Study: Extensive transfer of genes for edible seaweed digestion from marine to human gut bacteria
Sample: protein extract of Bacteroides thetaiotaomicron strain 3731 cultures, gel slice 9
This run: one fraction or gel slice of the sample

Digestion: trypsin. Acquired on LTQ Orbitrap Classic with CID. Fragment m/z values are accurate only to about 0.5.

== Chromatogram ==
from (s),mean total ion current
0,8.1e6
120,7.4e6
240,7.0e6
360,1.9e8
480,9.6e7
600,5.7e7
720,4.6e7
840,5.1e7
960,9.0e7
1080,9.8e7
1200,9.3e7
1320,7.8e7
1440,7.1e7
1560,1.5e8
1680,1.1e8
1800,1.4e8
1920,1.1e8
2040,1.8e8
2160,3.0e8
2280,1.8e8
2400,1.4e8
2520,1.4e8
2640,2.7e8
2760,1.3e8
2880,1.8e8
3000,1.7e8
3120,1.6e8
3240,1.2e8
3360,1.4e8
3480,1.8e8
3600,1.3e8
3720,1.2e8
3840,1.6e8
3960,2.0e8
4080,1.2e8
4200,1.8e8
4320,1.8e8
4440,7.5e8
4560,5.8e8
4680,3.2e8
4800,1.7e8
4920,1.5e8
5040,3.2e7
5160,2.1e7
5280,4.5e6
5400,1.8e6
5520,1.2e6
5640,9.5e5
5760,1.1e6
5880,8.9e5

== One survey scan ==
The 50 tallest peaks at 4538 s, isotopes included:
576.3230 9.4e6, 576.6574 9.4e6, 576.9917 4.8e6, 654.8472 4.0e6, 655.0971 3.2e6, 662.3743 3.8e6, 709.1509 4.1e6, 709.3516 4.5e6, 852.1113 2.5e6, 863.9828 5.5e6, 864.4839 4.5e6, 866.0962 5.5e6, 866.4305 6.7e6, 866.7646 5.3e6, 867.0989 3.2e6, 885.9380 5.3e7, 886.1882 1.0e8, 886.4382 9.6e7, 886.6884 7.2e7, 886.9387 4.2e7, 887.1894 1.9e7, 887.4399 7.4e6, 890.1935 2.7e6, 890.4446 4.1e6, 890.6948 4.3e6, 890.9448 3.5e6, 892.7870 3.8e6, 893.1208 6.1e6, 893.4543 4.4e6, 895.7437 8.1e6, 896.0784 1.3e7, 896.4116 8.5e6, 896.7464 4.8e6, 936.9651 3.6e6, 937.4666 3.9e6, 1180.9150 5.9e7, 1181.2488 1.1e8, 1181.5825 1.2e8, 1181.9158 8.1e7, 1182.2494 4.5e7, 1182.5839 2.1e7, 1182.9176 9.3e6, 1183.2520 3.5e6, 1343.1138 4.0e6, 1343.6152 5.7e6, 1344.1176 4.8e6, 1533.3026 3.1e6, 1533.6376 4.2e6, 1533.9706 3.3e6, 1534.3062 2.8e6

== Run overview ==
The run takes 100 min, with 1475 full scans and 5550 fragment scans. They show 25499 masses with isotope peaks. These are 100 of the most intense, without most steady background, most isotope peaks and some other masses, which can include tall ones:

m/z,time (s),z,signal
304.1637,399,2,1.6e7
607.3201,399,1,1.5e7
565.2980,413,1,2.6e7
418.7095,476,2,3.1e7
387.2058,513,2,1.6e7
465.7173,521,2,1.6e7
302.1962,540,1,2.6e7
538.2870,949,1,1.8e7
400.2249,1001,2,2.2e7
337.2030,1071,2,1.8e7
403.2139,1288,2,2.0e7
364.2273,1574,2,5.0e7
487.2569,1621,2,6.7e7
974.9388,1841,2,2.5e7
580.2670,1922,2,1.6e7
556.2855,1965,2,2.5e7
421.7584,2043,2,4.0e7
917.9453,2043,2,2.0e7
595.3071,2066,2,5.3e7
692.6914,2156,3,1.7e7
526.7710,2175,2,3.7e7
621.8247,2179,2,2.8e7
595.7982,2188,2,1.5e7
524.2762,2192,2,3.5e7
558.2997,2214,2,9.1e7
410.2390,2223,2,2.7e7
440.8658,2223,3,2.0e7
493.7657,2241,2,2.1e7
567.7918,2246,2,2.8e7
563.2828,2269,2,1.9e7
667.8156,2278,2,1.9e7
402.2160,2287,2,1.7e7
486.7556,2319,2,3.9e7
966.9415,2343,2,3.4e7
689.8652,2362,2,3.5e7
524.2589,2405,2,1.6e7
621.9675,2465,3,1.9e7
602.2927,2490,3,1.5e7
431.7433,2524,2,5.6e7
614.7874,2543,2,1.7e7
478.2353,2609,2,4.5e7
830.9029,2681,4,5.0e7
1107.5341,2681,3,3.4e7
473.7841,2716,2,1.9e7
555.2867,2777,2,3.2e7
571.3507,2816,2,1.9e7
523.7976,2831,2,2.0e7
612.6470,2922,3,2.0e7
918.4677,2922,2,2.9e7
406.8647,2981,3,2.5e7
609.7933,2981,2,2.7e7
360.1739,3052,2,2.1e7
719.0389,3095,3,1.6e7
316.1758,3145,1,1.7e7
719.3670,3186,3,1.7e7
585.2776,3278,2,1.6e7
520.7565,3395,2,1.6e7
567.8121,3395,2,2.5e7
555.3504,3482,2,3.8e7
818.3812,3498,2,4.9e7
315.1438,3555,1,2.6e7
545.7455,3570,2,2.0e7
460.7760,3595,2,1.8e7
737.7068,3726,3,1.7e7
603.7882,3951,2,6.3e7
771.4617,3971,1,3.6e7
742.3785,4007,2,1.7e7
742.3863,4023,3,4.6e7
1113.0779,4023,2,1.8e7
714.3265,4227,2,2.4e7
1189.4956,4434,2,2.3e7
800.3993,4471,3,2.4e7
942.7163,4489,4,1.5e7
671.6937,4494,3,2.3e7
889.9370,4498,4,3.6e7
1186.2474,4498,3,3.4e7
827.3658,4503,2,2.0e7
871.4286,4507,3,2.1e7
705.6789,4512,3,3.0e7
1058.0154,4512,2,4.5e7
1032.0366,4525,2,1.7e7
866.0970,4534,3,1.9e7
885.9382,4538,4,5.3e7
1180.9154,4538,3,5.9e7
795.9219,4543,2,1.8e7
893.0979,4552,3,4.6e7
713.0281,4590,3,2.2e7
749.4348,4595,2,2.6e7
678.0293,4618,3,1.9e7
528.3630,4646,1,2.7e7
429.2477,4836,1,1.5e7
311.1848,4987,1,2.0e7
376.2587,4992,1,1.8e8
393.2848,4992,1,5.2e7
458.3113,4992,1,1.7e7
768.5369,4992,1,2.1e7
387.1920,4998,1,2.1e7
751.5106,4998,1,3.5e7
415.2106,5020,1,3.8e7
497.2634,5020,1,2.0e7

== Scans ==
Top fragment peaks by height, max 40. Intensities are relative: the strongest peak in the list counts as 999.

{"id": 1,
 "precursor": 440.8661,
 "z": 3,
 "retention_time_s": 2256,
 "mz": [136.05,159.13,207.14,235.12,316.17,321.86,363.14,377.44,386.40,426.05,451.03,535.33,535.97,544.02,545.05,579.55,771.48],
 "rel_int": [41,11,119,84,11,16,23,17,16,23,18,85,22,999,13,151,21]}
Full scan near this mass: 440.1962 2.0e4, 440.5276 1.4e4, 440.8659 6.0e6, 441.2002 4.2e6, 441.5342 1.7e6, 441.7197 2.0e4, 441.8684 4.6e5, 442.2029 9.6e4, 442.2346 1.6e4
Annotated peaks: y7 at 771.48, y9++ +WE at 544.02, y9+++ at 363.14, y10++ +A at 579.55, b2 +YA at 235.12, a2 at 207.14, b9-H2O++ or y9-NH3++ at 535.33, Imm-W at 159.13
Interpretation: YAWEEAEHASK [high, 99%]

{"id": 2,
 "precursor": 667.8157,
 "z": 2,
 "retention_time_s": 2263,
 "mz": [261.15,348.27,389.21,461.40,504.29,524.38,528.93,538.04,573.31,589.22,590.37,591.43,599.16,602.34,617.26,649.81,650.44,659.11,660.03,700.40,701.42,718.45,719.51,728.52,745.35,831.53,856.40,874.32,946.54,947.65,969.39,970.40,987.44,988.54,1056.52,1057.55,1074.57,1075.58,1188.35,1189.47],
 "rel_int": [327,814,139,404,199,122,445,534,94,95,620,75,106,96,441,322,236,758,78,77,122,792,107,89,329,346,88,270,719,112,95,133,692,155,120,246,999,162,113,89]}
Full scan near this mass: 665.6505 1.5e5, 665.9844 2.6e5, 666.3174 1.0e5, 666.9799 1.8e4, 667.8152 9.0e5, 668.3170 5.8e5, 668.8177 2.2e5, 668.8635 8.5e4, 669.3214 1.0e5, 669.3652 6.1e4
Annotated peaks: y3 +SNK at 348.27, y4 +L at 461.40, y5 +E at 590.37, y6 +Q at 718.45, y7 +L at 831.53, y8 +D at 946.54, y9 +Q at 1074.57, y9++ at 538.04, y10++ +E at 602.34, b3 +MEQ at 389.21, b4 +D at 504.29, b5 +L at 617.26, b6 +Q at 745.35, b7 +E at 874.32, b8 +L at 987.44, y5-NH3 at 573.31, y6-H2O at 700.40, y6-NH3 at 701.42, b7-H2O at 856.40, b8-H2O at 969.39, b8-NH3 at 970.40, b9-H2O at 1056.52, b2 or y2 at 261.15, b9-NH3 or y9-NH3 at 1057.55, prec-H2O++ at 659.11, y5 13C at 591.43, y6 13C at 719.51, y8 13C at 947.65, b8 13C at 988.54, y9 13C at 1075.58
Interpretation: MEQDLQELSNK [high, 99%]

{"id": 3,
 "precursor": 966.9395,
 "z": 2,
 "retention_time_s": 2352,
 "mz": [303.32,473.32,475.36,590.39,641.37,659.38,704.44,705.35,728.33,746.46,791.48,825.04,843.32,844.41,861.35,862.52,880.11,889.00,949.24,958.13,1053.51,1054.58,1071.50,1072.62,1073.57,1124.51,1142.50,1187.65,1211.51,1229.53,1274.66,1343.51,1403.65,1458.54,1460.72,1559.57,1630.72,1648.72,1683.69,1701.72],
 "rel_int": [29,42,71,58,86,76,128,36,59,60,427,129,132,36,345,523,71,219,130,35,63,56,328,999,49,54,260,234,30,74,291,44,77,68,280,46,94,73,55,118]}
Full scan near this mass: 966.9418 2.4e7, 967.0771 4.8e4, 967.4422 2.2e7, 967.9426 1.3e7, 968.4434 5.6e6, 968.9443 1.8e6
Annotated peaks: y3 +AGR at 303.32, y5 +TA at 475.36, y6 +D at 590.39, y7 +N at 704.44, y8 +S at 791.48, y9 +A at 862.52, y11 +PI at 1072.62, y12 +D at 1187.65, y13 +S at 1274.66, y14 +E at 1403.65, y15 +G at 1460.72, y17 +GM at 1648.72, y17++ at 825.04, y18++ +Q at 889.00, b5 at 473.32, b7 +GE at 659.38, b8 +S at 746.46, b9 +D at 861.35, b11 +PI at 1071.50, b12 +A at 1142.50, b13 +S at 1229.53, b14 +N at 1343.51, b15 +D at 1458.54, b16 +T at 1559.57, b17 +A at 1630.72, b18 +A at 1701.72, b7-H2O at 641.37, b8-H2O at 728.33, b9-H2O at 843.32, b11-H2O at 1053.51, b12-H2O at 1124.51, b13-H2O at 1211.51, b18-H2O at 1683.69, prec-H2O++ at 958.13, y7 13C at 705.35, y11 13C at 1073.57
Interpretation: GVQGMGESDPIASNDTAAGR [high, 99%]

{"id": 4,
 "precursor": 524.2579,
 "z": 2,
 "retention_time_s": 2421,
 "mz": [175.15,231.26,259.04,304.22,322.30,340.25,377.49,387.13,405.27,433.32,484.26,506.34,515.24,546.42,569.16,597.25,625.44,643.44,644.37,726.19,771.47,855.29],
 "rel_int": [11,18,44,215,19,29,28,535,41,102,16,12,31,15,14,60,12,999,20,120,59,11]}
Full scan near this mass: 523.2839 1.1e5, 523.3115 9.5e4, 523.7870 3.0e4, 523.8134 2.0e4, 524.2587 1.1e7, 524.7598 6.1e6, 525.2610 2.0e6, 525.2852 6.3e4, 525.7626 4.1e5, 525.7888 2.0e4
Annotated peaks: y2 +ER at 304.22, y3 +E at 433.32, y5 +PL at 643.44, y6 +Q at 771.47, b3 +EFQ at 405.27, y5-H2O at 625.44, b3-H2O at 387.13, b4-H2O at 484.26, b5-H2O at 597.25, prec-H2O++ at 515.24, y5 13C at 644.37
Interpretation: EFQPLEER [high, 99%]

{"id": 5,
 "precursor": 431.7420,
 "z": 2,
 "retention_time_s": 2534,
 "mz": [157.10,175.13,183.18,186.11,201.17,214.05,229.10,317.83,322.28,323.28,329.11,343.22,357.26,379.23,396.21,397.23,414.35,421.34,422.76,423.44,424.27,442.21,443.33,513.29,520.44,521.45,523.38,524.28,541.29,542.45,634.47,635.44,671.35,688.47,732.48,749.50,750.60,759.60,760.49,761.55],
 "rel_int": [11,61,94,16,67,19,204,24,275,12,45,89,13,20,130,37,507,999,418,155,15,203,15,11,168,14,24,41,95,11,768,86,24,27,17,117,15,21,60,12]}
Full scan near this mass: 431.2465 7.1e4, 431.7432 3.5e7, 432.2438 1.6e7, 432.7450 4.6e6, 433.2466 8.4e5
Annotated peaks: y1 +R at 175.13, y2 +F at 322.28, y3 +V at 421.34, y4 +V at 520.44, y5 +N at 634.47, y5++ at 317.83, y6 +D at 749.50, b2 +LD at 229.10, b3 +N at 343.22, b4 +V at 442.21, b5 +V at 541.29, b6 +F at 688.47, b5-H2O at 523.38, b5-NH3 at 524.28, b6-NH3 at 671.35, a2 at 201.17, a4 at 414.35, prec-H2O++ at 422.76, b4 13C at 443.33, y4 13C at 521.45, b5 13C at 542.45, y5 13C at 635.44, y6 13C at 750.60
Interpretation: LDNVVFR [high, 99%]

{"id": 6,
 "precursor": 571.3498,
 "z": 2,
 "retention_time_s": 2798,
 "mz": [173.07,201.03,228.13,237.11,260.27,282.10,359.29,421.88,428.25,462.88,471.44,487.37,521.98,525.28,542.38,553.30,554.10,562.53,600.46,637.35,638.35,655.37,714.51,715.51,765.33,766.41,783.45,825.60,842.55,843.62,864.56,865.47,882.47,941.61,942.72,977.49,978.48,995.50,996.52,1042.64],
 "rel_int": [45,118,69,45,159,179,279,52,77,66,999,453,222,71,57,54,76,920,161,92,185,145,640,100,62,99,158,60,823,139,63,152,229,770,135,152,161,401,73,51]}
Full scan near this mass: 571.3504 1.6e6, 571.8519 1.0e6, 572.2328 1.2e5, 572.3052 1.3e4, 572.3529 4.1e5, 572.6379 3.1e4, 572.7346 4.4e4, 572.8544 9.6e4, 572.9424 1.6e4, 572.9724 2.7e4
Annotated peaks: y2 +LK at 260.27, y3 +V at 359.29, y4 +Q at 487.37, y5 +L at 600.46, y6 +N at 714.51, y7 +Q at 842.55, y7++ at 421.88, y8 +V at 941.61, y8++ at 471.44, y9 +T at 1042.64, y9++ at 521.98, b2 +VT at 201.03, b4 +VQ at 428.25, b5 +N at 542.38, b6 +L at 655.37, b7 +Q at 783.45, b8 +V at 882.47, b9 +L at 995.50, y7-NH3 at 825.60, b3-H2O at 282.10, b5-NH3 at 525.28, b6-H2O at 637.35, b6-NH3 at 638.35, b7-H2O at 765.33, b7-NH3 at 766.41, b8-H2O at 864.56, b8-NH3 at 865.47, a2 at 173.07, prec-H2O++ at 562.53, y6 13C at 715.51, y7 13C at 843.62, y8 13C at 942.72, b9 13C at 996.52
Interpretation: VTVQNLQVLK [high, 99%]

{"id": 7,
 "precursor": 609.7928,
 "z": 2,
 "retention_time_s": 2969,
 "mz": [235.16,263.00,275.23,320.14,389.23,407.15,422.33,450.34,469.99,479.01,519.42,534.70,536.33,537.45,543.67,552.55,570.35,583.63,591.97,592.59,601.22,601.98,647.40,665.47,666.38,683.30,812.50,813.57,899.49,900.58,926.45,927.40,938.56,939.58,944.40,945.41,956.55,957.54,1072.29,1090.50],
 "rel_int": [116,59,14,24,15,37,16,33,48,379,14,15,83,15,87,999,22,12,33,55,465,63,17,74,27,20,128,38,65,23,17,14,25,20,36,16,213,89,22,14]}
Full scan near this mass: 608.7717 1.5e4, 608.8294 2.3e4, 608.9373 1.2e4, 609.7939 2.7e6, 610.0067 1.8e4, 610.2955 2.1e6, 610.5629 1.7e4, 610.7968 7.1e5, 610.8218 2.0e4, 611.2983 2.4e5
Annotated peaks: y2 +KK at 275.23, y3 +F at 422.33, y4 +N at 536.33, y5 +E at 665.47, y6 +F at 812.50, y7 +S at 899.49, y7++ at 450.34, y8 +G at 956.55, y8++ at 479.01, y9++ +F at 552.55, b2 +DF at 263.00, b3 +G at 320.14, b4 +S at 407.15, b6 +FE at 683.30, b8 +NF at 944.40, y5-H2O at 647.40, y8-H2O at 938.56, a2 at 235.16, y9-H2O++ or y9-NH3++ at 543.67, prec-H2O++ at 601.22, y4 13C at 537.45, y5 13C at 666.38, y6 13C at 813.57, y7 13C at 900.58, b8 13C at 945.41, y8 13C at 957.54
Interpretation: DFGSFENFKK [high, 99%]

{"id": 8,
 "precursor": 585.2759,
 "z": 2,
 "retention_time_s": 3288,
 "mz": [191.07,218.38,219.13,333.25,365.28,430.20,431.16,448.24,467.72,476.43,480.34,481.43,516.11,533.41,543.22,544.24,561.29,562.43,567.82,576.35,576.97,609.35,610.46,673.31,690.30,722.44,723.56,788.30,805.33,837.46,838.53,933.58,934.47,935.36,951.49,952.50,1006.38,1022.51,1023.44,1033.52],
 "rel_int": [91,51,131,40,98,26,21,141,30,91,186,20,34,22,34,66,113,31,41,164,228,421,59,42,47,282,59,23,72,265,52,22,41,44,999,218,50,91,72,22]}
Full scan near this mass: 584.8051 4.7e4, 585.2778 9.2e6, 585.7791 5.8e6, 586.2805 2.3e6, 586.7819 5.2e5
Annotated peaks: y3 +FAK at 365.28, y4 +D at 480.34, y5 +E at 609.35, y6 +L at 722.44, y7 +D at 837.46, y8 +N at 951.49, y8++ at 476.43, y9 +A at 1022.51, b2 +FA at 219.13, b3 +N at 333.25, b4 +D at 448.24, b5 +L at 561.29, b6 +E at 690.30, b7 +D at 805.33, b8 +F at 952.50, y8-H2O at 933.58, b4-H2O at 430.20, b5-H2O at 543.22, b5-NH3 at 544.24, b6-NH3 at 673.31, b7-NH3 at 788.30, b8-NH3 at 935.36, b9-NH3 at 1006.38, a2 at 191.07, a5 at 533.41, prec-H2O++ at 576.35, y4 13C at 481.43, b5 13C at 562.43, y5 13C at 610.46, y6 13C at 723.56, y7 13C at 838.53
Interpretation: FANDLEDFAK [high, 99%]

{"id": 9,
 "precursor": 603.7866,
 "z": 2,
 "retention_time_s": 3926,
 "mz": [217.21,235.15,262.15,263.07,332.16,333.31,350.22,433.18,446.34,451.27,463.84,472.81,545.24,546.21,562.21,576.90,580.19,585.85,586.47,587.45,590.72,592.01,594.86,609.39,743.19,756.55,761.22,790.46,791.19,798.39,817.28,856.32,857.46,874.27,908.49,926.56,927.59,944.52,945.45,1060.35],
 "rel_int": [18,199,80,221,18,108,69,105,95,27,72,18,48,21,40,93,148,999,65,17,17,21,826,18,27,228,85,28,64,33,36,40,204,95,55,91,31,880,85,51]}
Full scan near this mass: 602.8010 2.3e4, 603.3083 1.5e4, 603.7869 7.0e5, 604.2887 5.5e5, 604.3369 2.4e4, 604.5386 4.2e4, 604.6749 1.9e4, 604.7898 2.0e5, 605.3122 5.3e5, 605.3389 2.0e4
Annotated peaks: y2 +DK at 262.15, y3 +A at 333.31, y4 +L at 446.34, y5 +Y at 609.39, y6 +F at 756.55, y7 +T at 857.46, y8 +S at 944.52, b2 +DF at 263.07, b3 +S at 350.22, b4 +T at 451.27, b6 +FY at 761.22, b7 +L at 874.27, b9 +AD at 1060.35, y8-H2O at 926.56, y8-H2O++ at 463.84, b3-H2O at 332.16, b4-H2O at 433.18, b5-H2O at 580.19, b6-H2O at 743.19, b7-H2O at 856.32, a2 at 235.15, prec-H2O++ at 594.86, y8-H2O 13C at 927.59
Interpretation: DFSTFYLADK [high, 99%]

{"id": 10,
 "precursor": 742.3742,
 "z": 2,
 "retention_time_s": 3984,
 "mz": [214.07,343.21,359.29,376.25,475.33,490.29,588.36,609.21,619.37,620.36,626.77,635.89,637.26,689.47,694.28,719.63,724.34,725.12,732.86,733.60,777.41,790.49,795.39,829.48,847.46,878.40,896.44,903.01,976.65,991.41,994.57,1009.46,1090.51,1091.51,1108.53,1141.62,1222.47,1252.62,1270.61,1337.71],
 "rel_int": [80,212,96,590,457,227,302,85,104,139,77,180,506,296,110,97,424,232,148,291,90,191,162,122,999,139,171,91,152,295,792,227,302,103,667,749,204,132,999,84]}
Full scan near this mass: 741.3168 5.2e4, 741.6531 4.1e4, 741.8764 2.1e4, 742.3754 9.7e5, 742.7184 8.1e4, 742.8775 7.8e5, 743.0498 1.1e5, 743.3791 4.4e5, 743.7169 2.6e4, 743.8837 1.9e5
Annotated peaks: y3 +NDK at 376.25, y4 +V at 475.33, y5 +L at 588.36, y6 +T at 689.47, y7 +T at 790.49, y8 +G at 847.46, y9 +F at 994.57, y10 +F at 1141.62, y11 +E at 1270.61, y11++ at 635.89, b2 +NV at 214.07, b3 +E at 343.21, b4 +F at 490.29, b5 +F at 637.26, b6 +G at 694.28, b7 +T at 795.39, b8 +T at 896.44, b9 +L at 1009.46, b10 +V at 1108.53, b12 +ND at 1337.71, y8-H2O at 829.48, y11-H2O at 1252.62, y11-H2O++ at 626.77, b5-H2O at 619.37, b5-NH3 at 620.36, b7-H2O at 777.41, b8-H2O at 878.40, b10-H2O at 1090.51, prec-H2O++ at 733.60, b10-H2O 13C at 1091.51
Interpretation: NVEFFGTTLVNDK [high, 99%]

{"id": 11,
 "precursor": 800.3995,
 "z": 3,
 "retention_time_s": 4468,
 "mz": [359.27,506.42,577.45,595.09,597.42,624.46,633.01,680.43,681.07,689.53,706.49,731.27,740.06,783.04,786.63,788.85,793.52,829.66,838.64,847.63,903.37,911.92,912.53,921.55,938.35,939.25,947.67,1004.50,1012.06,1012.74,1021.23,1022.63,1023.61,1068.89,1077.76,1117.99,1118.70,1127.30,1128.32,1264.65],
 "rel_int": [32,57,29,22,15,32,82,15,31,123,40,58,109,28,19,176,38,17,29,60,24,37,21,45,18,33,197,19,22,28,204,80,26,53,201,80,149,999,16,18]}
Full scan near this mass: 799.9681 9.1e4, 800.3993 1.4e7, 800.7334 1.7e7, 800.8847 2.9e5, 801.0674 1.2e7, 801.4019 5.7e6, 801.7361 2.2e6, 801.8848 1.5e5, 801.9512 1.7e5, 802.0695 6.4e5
Annotated peaks: y3 +LVK at 359.27, y4 +F at 506.42, y5 +A at 577.45, y6 +E at 706.49, y7 +S at 793.52, y8 +Q at 921.55, y9 +T at 1022.63, b11 at 1264.65, b11++ at 633.01, b12++ +L at 689.53, b13++ +T at 740.06, b15++ +QS at 847.63, b16++ +E at 911.92, b17++ +A at 947.67, b18++ +F at 1021.23, b19++ +L at 1077.76, b20++ +V at 1127.30, y11-H2O++ at 595.09, b15-H2O++ at 838.64, b18-H2O++ at 1012.06, b20-H2O++ at 1117.99, y9 13C at 1023.61
Interpretation: NQNEHLNVEDALTQSEAFLVK [high, 99%]

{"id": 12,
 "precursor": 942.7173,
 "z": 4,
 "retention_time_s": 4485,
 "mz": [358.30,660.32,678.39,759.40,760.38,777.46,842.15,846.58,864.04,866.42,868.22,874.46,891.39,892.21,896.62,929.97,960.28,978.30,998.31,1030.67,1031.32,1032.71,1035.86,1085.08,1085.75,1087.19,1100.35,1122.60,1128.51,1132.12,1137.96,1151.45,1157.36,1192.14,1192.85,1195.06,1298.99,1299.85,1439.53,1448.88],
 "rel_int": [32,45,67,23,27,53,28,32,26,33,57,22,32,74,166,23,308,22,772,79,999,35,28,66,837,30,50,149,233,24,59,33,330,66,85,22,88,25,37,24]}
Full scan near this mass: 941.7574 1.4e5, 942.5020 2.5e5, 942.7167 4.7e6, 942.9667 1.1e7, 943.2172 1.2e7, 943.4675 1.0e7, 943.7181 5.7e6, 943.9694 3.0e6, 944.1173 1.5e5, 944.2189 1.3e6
Annotated peaks: y3 +NPK at 358.30, y7 at 846.58, y17++ at 978.30, y18++ +D at 1035.86, y19++ +E at 1100.35, y21++ +AI at 1192.14, y23++ +NV at 1298.99, y23+++ at 866.42, y26++ +PAI at 1439.53, y26+++ at 960.28, y27+++ +N at 998.31, y28+++ +V at 1031.32, b6 at 678.39, b7 +V at 777.46, b8 +N at 891.39, b6-H2O at 660.32, b7-H2O at 759.40, b7-NH3 at 760.38, b8-NH3 at 874.46
Interpretation: GELSQYVNPAINVAIEDGHVTLTENEKEMIDNPK [fairly high, 90%]

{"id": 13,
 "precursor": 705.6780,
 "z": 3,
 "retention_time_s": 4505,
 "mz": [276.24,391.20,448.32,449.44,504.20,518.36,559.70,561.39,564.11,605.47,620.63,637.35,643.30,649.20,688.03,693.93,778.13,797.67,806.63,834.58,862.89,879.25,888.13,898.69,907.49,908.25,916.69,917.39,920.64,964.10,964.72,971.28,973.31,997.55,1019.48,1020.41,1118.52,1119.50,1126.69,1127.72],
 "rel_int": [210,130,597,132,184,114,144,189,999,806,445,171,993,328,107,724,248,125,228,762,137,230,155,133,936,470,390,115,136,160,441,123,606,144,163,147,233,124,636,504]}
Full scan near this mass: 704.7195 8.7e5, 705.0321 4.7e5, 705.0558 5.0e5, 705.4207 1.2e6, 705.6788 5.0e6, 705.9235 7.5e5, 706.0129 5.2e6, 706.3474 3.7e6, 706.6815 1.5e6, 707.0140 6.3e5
Annotated peaks: y2 +TR at 276.24, y3 +D at 391.20, y4 +G at 448.32, y5 +L at 561.39, y9 at 997.55, y15++ at 806.63, y16++ +Y at 888.13, y17++ +G at 916.69, y18++ +L at 973.31, b5 at 504.20, b6 +T at 605.47, b10 at 1019.48, b11 +V at 1118.52, b11++ at 559.70, b15++ at 778.13, b16++ +L at 834.58, b17++ +G at 862.89, b19++ +DT at 971.28, y15-H2O++ at 797.67, y18-H2O++ at 964.10, b18++ or b9 at 920.64, y4 13C at 449.44, b11 13C at 1119.50
Interpretation: GILGYTEDAVVSSDFLGDTR [high, 99%]

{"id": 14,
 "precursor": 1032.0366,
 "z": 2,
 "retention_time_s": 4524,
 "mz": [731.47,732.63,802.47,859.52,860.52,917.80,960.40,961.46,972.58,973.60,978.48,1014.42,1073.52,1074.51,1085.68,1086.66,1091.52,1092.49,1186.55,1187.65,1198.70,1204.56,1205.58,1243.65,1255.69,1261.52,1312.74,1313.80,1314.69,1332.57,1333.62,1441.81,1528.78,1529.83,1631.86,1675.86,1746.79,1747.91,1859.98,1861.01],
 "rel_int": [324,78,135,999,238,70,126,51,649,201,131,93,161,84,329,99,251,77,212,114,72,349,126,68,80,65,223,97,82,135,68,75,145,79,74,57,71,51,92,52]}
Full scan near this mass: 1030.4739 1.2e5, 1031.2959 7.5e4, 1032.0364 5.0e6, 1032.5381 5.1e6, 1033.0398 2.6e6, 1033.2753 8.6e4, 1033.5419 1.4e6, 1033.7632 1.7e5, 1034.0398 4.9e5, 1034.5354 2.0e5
Annotated peaks: y7 at 731.47, y8 +A at 802.47, y9 +G at 859.52, y10 +I at 972.58, y11 +I at 1085.68, y12 +L at 1198.70, y13 +G at 1255.69, y14 +G at 1312.74, y15 +E at 1441.81, y16 +S at 1528.78, y17 +F at 1675.86, y19++ +SA at 917.80, b10 at 978.48, b11 +I at 1091.52, b12 +I at 1204.56, b13 +G at 1261.52, b14 +A at 1332.57, b17 +GLE at 1631.86, b18 +D at 1746.79, b19 +L at 1859.98, b10-H2O at 960.40, b11-H2O at 1073.52, b12-H2O at 1186.55, b13-H2O at 1243.65, y7 13C at 732.63, y9 13C at 860.52, y10 13C at 973.60, y11 13C at 1086.66, b11 13C at 1092.49, b12 13C at 1205.58, y14 13C at 1313.80, b14 13C at 1333.62, y16 13C at 1529.83, b18 13C at 1747.91, b19 13C at 1861.01
Interpretation: TQSAFSEGGLIIGAGLEDLGK [high, 99%]

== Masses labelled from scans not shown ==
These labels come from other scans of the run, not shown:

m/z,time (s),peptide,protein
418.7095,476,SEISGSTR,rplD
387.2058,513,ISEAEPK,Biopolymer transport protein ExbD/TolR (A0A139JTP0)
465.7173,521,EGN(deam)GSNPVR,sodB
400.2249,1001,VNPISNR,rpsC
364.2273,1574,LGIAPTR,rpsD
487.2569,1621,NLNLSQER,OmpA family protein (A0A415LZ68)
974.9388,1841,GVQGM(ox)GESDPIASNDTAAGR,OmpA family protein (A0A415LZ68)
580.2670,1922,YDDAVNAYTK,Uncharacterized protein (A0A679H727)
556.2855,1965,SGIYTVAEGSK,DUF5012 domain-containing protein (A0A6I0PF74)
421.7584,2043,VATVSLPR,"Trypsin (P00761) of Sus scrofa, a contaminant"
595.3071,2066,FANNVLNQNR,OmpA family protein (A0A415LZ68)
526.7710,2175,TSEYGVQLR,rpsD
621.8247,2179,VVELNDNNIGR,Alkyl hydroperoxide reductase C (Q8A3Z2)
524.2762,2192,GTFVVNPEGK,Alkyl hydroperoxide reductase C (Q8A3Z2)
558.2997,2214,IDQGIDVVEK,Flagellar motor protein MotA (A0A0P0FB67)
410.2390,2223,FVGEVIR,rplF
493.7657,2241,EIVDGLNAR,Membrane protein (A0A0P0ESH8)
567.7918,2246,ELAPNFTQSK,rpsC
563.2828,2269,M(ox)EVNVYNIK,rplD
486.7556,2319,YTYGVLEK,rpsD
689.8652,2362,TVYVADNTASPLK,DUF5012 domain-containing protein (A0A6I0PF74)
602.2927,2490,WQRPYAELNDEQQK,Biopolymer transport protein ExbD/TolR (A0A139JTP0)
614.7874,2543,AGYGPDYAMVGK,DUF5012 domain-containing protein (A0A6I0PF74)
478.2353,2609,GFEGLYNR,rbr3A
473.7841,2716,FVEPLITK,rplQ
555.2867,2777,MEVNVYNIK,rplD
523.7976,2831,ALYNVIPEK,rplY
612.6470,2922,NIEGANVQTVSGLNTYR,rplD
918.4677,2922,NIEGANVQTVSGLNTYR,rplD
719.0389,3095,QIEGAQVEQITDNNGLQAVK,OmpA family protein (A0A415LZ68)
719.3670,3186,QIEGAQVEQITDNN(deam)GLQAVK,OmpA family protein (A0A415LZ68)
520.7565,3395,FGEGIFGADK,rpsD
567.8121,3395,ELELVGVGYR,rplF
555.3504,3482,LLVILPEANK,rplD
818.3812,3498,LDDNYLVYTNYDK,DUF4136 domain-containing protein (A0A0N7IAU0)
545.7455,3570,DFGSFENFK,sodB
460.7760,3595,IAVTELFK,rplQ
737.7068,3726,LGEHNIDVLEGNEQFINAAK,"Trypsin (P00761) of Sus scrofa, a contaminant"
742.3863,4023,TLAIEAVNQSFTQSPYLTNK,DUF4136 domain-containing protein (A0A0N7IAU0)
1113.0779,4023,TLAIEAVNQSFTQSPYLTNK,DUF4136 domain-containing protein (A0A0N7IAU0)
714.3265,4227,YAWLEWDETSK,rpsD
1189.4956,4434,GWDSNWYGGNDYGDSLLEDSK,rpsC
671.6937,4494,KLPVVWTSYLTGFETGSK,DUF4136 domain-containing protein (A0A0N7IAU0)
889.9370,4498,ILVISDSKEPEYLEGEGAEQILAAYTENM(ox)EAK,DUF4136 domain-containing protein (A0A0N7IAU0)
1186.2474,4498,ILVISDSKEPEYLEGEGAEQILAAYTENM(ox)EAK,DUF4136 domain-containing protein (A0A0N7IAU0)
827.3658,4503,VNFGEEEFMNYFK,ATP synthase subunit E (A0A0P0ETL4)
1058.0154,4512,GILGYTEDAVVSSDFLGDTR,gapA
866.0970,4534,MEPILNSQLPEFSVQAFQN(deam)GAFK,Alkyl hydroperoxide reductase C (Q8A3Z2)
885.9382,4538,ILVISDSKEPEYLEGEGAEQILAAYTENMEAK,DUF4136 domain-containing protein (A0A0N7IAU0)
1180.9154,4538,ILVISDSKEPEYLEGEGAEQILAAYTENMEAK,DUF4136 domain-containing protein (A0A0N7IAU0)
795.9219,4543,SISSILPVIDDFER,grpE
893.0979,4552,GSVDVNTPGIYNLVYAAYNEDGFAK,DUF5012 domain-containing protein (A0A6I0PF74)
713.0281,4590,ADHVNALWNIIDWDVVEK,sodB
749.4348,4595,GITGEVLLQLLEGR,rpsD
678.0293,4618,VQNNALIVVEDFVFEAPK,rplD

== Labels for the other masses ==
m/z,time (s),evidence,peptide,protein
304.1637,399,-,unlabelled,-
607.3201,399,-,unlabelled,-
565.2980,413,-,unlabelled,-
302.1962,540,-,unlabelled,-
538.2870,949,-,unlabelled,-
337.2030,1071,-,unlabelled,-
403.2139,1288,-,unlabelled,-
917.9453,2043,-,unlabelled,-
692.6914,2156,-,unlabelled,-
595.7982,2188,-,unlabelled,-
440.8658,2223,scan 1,YAWEEAEHASK,rbr3A
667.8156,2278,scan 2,MEQDLQELSNK,Membrane protein (A0A0P0ESH8)
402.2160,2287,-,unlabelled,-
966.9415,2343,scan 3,GVQGMGESDPIASNDTAAGR,OmpA family protein (A0A415LZ68)
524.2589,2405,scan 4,EFQPLEER,Nitroreductase family protein (A0A414HF08)
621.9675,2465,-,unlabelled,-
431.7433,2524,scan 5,LDNVVFR,rpsD
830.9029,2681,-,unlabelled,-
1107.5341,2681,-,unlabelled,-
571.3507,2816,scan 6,VTVQNLQVLK,rplC
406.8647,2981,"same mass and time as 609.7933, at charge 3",DFGSFENFKK,sodB
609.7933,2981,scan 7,DFGSFENFKK,sodB
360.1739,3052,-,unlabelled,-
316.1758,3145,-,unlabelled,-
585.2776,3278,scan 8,FANDLEDFAK,infC
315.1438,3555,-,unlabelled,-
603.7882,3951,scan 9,DFSTFYLADK,DUF4136 domain-containing protein (A0A0N7IAU0)
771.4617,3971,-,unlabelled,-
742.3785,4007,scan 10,NVEFFGTTLVNDK,Biopolymer transport protein ExbD/TolR (A0A139JTP0)
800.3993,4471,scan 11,NQNEHLNVEDALTQSEAFLVK,Uncharacterized protein (A0A679H727)
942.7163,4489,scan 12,GELSQYVNPAINVAIEDGHVTLTENEKEMIDNPK,rplF
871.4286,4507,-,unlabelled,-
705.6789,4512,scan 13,GILGYTEDAVVSSDFLGDTR,gapA
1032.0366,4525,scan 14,TQSAFSEGGLIIGAGLEDLGK,Nitrogen-fixing protein NifU (A0A0P0FRP9)
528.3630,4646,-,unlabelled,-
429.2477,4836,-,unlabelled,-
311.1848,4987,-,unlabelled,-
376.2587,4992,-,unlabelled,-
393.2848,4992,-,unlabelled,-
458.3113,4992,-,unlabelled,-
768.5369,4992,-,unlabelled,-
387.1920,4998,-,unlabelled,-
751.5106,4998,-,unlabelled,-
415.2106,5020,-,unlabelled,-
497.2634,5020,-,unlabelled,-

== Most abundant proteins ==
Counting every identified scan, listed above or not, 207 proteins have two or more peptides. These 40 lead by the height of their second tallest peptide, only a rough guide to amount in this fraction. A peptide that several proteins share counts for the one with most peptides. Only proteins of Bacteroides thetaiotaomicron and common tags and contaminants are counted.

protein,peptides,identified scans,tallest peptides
"DUF4136 domain-containing protein (DW011_12390, A0A0N7IAU0)",13,52,6.3e7 5.9e7 4.9e7
"OmpA family protein (DW011_15625, A0A415LZ68)",8,68,6.7e7 5.3e7 3.4e7
"Small ribosomal subunit protein uS4 (rpsD, Q8A4A1)",17,142,5.6e7 5.0e7 3.9e7
"DUF5012 domain-containing protein (GAO51_15410, A0A6I0PF74)",6,22,4.6e7 3.5e7 2.5e7
"Large ribosomal subunit protein uL4 (rplD, Q8A477)",19,125,3.8e7 3.2e7 3.1e7
"Alkyl hydroperoxide reductase C (BT_2812, Q8A3Z2)",13,57,3.5e7 2.8e7 1.9e7
"Large ribosomal subunit protein uL6 (rplF, Q8A491)",9,57,2.7e7 2.5e7 1.5e7
"Small ribosomal subunit protein uS3 (rpsC, Q8A482)",16,88,2.8e7 2.3e7 2.2e7
"Superoxide dismutase (sodB, A0A174I3E0)",12,93,2.7e7 2.2e7 2.0e7
"NADH peroxidase (rbr3A, A0A0P0FQ19)",8,59,4.5e7 2.0e7 9.6e6
"Membrane protein (BatF92_29650, A0A0P0ESH8)",7,28,2.1e7 1.9e7 6.9e6
"Large ribosomal subunit protein bL17 (rplQ, Q8A4A3)",12,36,1.9e7 1.8e7 1.4e7
"Biopolymer transport protein ExbD/TolR (BatF92_33550, A0A139JTP0)",13,62,2.0e7 1.7e7 1.6e7
"Trypsin (P00761, Sus scrofa), a common contaminant",4,23,4.0e7 1.7e7 1.0e7
"Uncharacterized protein (BatF92_07420, A0A679H727)",11,36,2.4e7 1.6e7 1.5e7
"Glyceraldehyde-3-phosphate dehydrogenase (gapA, A0A0N7IAN3)",16,148,4.5e7 1.5e7 1.1e7
"ATP synthase subunit E (BatF92_26370, A0A0P0ETL4)",22,65,2.0e7 1.4e7 1.1e7
"Translation initiation factor IF-3 (infC, Q8AAP1)",10,38,1.6e7 1.4e7 9.6e6
"Nitroreductase family protein (DW780_20810, A0A414HF08)",6,16,1.6e7 1.3e7 5.9e6
"Flagellar motor protein MotA (BatF92_33570, A0A0P0FB67)",11,127,9.1e7 1.2e7 1.0e7
"Elongation factor P (efp, Q8A1F7)",12,64,1.5e7 1.2e7 7.0e6
"DUF4890 domain-containing protein (K0H07_01870, A0AAW4Z2D2)",11,46,1.4e7 1.2e7 7.7e6
"Na(+)-translocating NADH-quinone reductase subunit C (nqrC, A0A6I0QNP5)",9,43,1.4e7 1.2e7 7.1e6
"Large ribosomal subunit protein bL25 (rplY, Q89YZ1)",9,38,2.0e7 1.2e7 4.2e6
"Small ribosomal subunit protein bS16 (rpsP, Q9RQ15)",9,22,1.1e7 1.1e7 9.1e6
"Peptidyl-prolyl cis-trans isomerase (fklB_1, A0A174SLF1)",10,24,8.9e6 8.6e6 4.7e6
"Large ribosomal subunit protein uL3 (rplC, Q8A476)",14,55,1.9e7 7.6e6 7.5e6
"Cell division protein (BatF92_16480, A0A679HFE1)",9,15,9.1e6 7.6e6 5.6e6
"Elongation factor Tu (tuf, Q8A463)",9,49,7.8e6 7.4e6 3.7e6
"DNA-binding response regulator (rprY, A0A0P0FLG5)",10,30,9.2e6 7.2e6 2.7e6
"Phosphoenolpyruvate carboxykinase (ATP) (pckA, Q8A414)",12,23,9.4e6 7.2e6 5.8e6
"Porin family protein (DW011_12395, A0A0P0FET4)",5,16,1.1e7 7.0e6 6.7e6
"DUF4254 domain-containing protein (DW011_21330, A0A139KS26)",9,18,8.8e6 6.9e6 4.1e6
"Triosephosphate isomerase (tpiA, Q8A0U2)",6,24,1.2e7 6.5e6 5.2e6
"Peptide deformylase (def, Q8AAP4)",7,9,1.0e7 6.3e6 3.5e6
"OmpA family protein (BatF92_16560, A0A0P0FMW7)",17,79,5.9e6 5.9e6 4.0e6
"Lamin tail domain-containing protein (BatF92_30390, A0A0N7I9S4)",11,23,1.2e7 5.8e6 1.8e6
"Peptidyl-prolyl cis-trans isomerase (KHY35_14045, A0A6A2JHP0)",7,19,1.5e7 5.6e6 4.3e6
"Cupin domain-containing protein (GAN91_19485, A0A0N7IAW8)",5,11,9.3e6 5.1e6 2.6e6
"Nitrogen-fixing protein NifU (BatF92_14440, A0A0P0FRP9)",12,34,1.7e7 4.7e6 3.8e6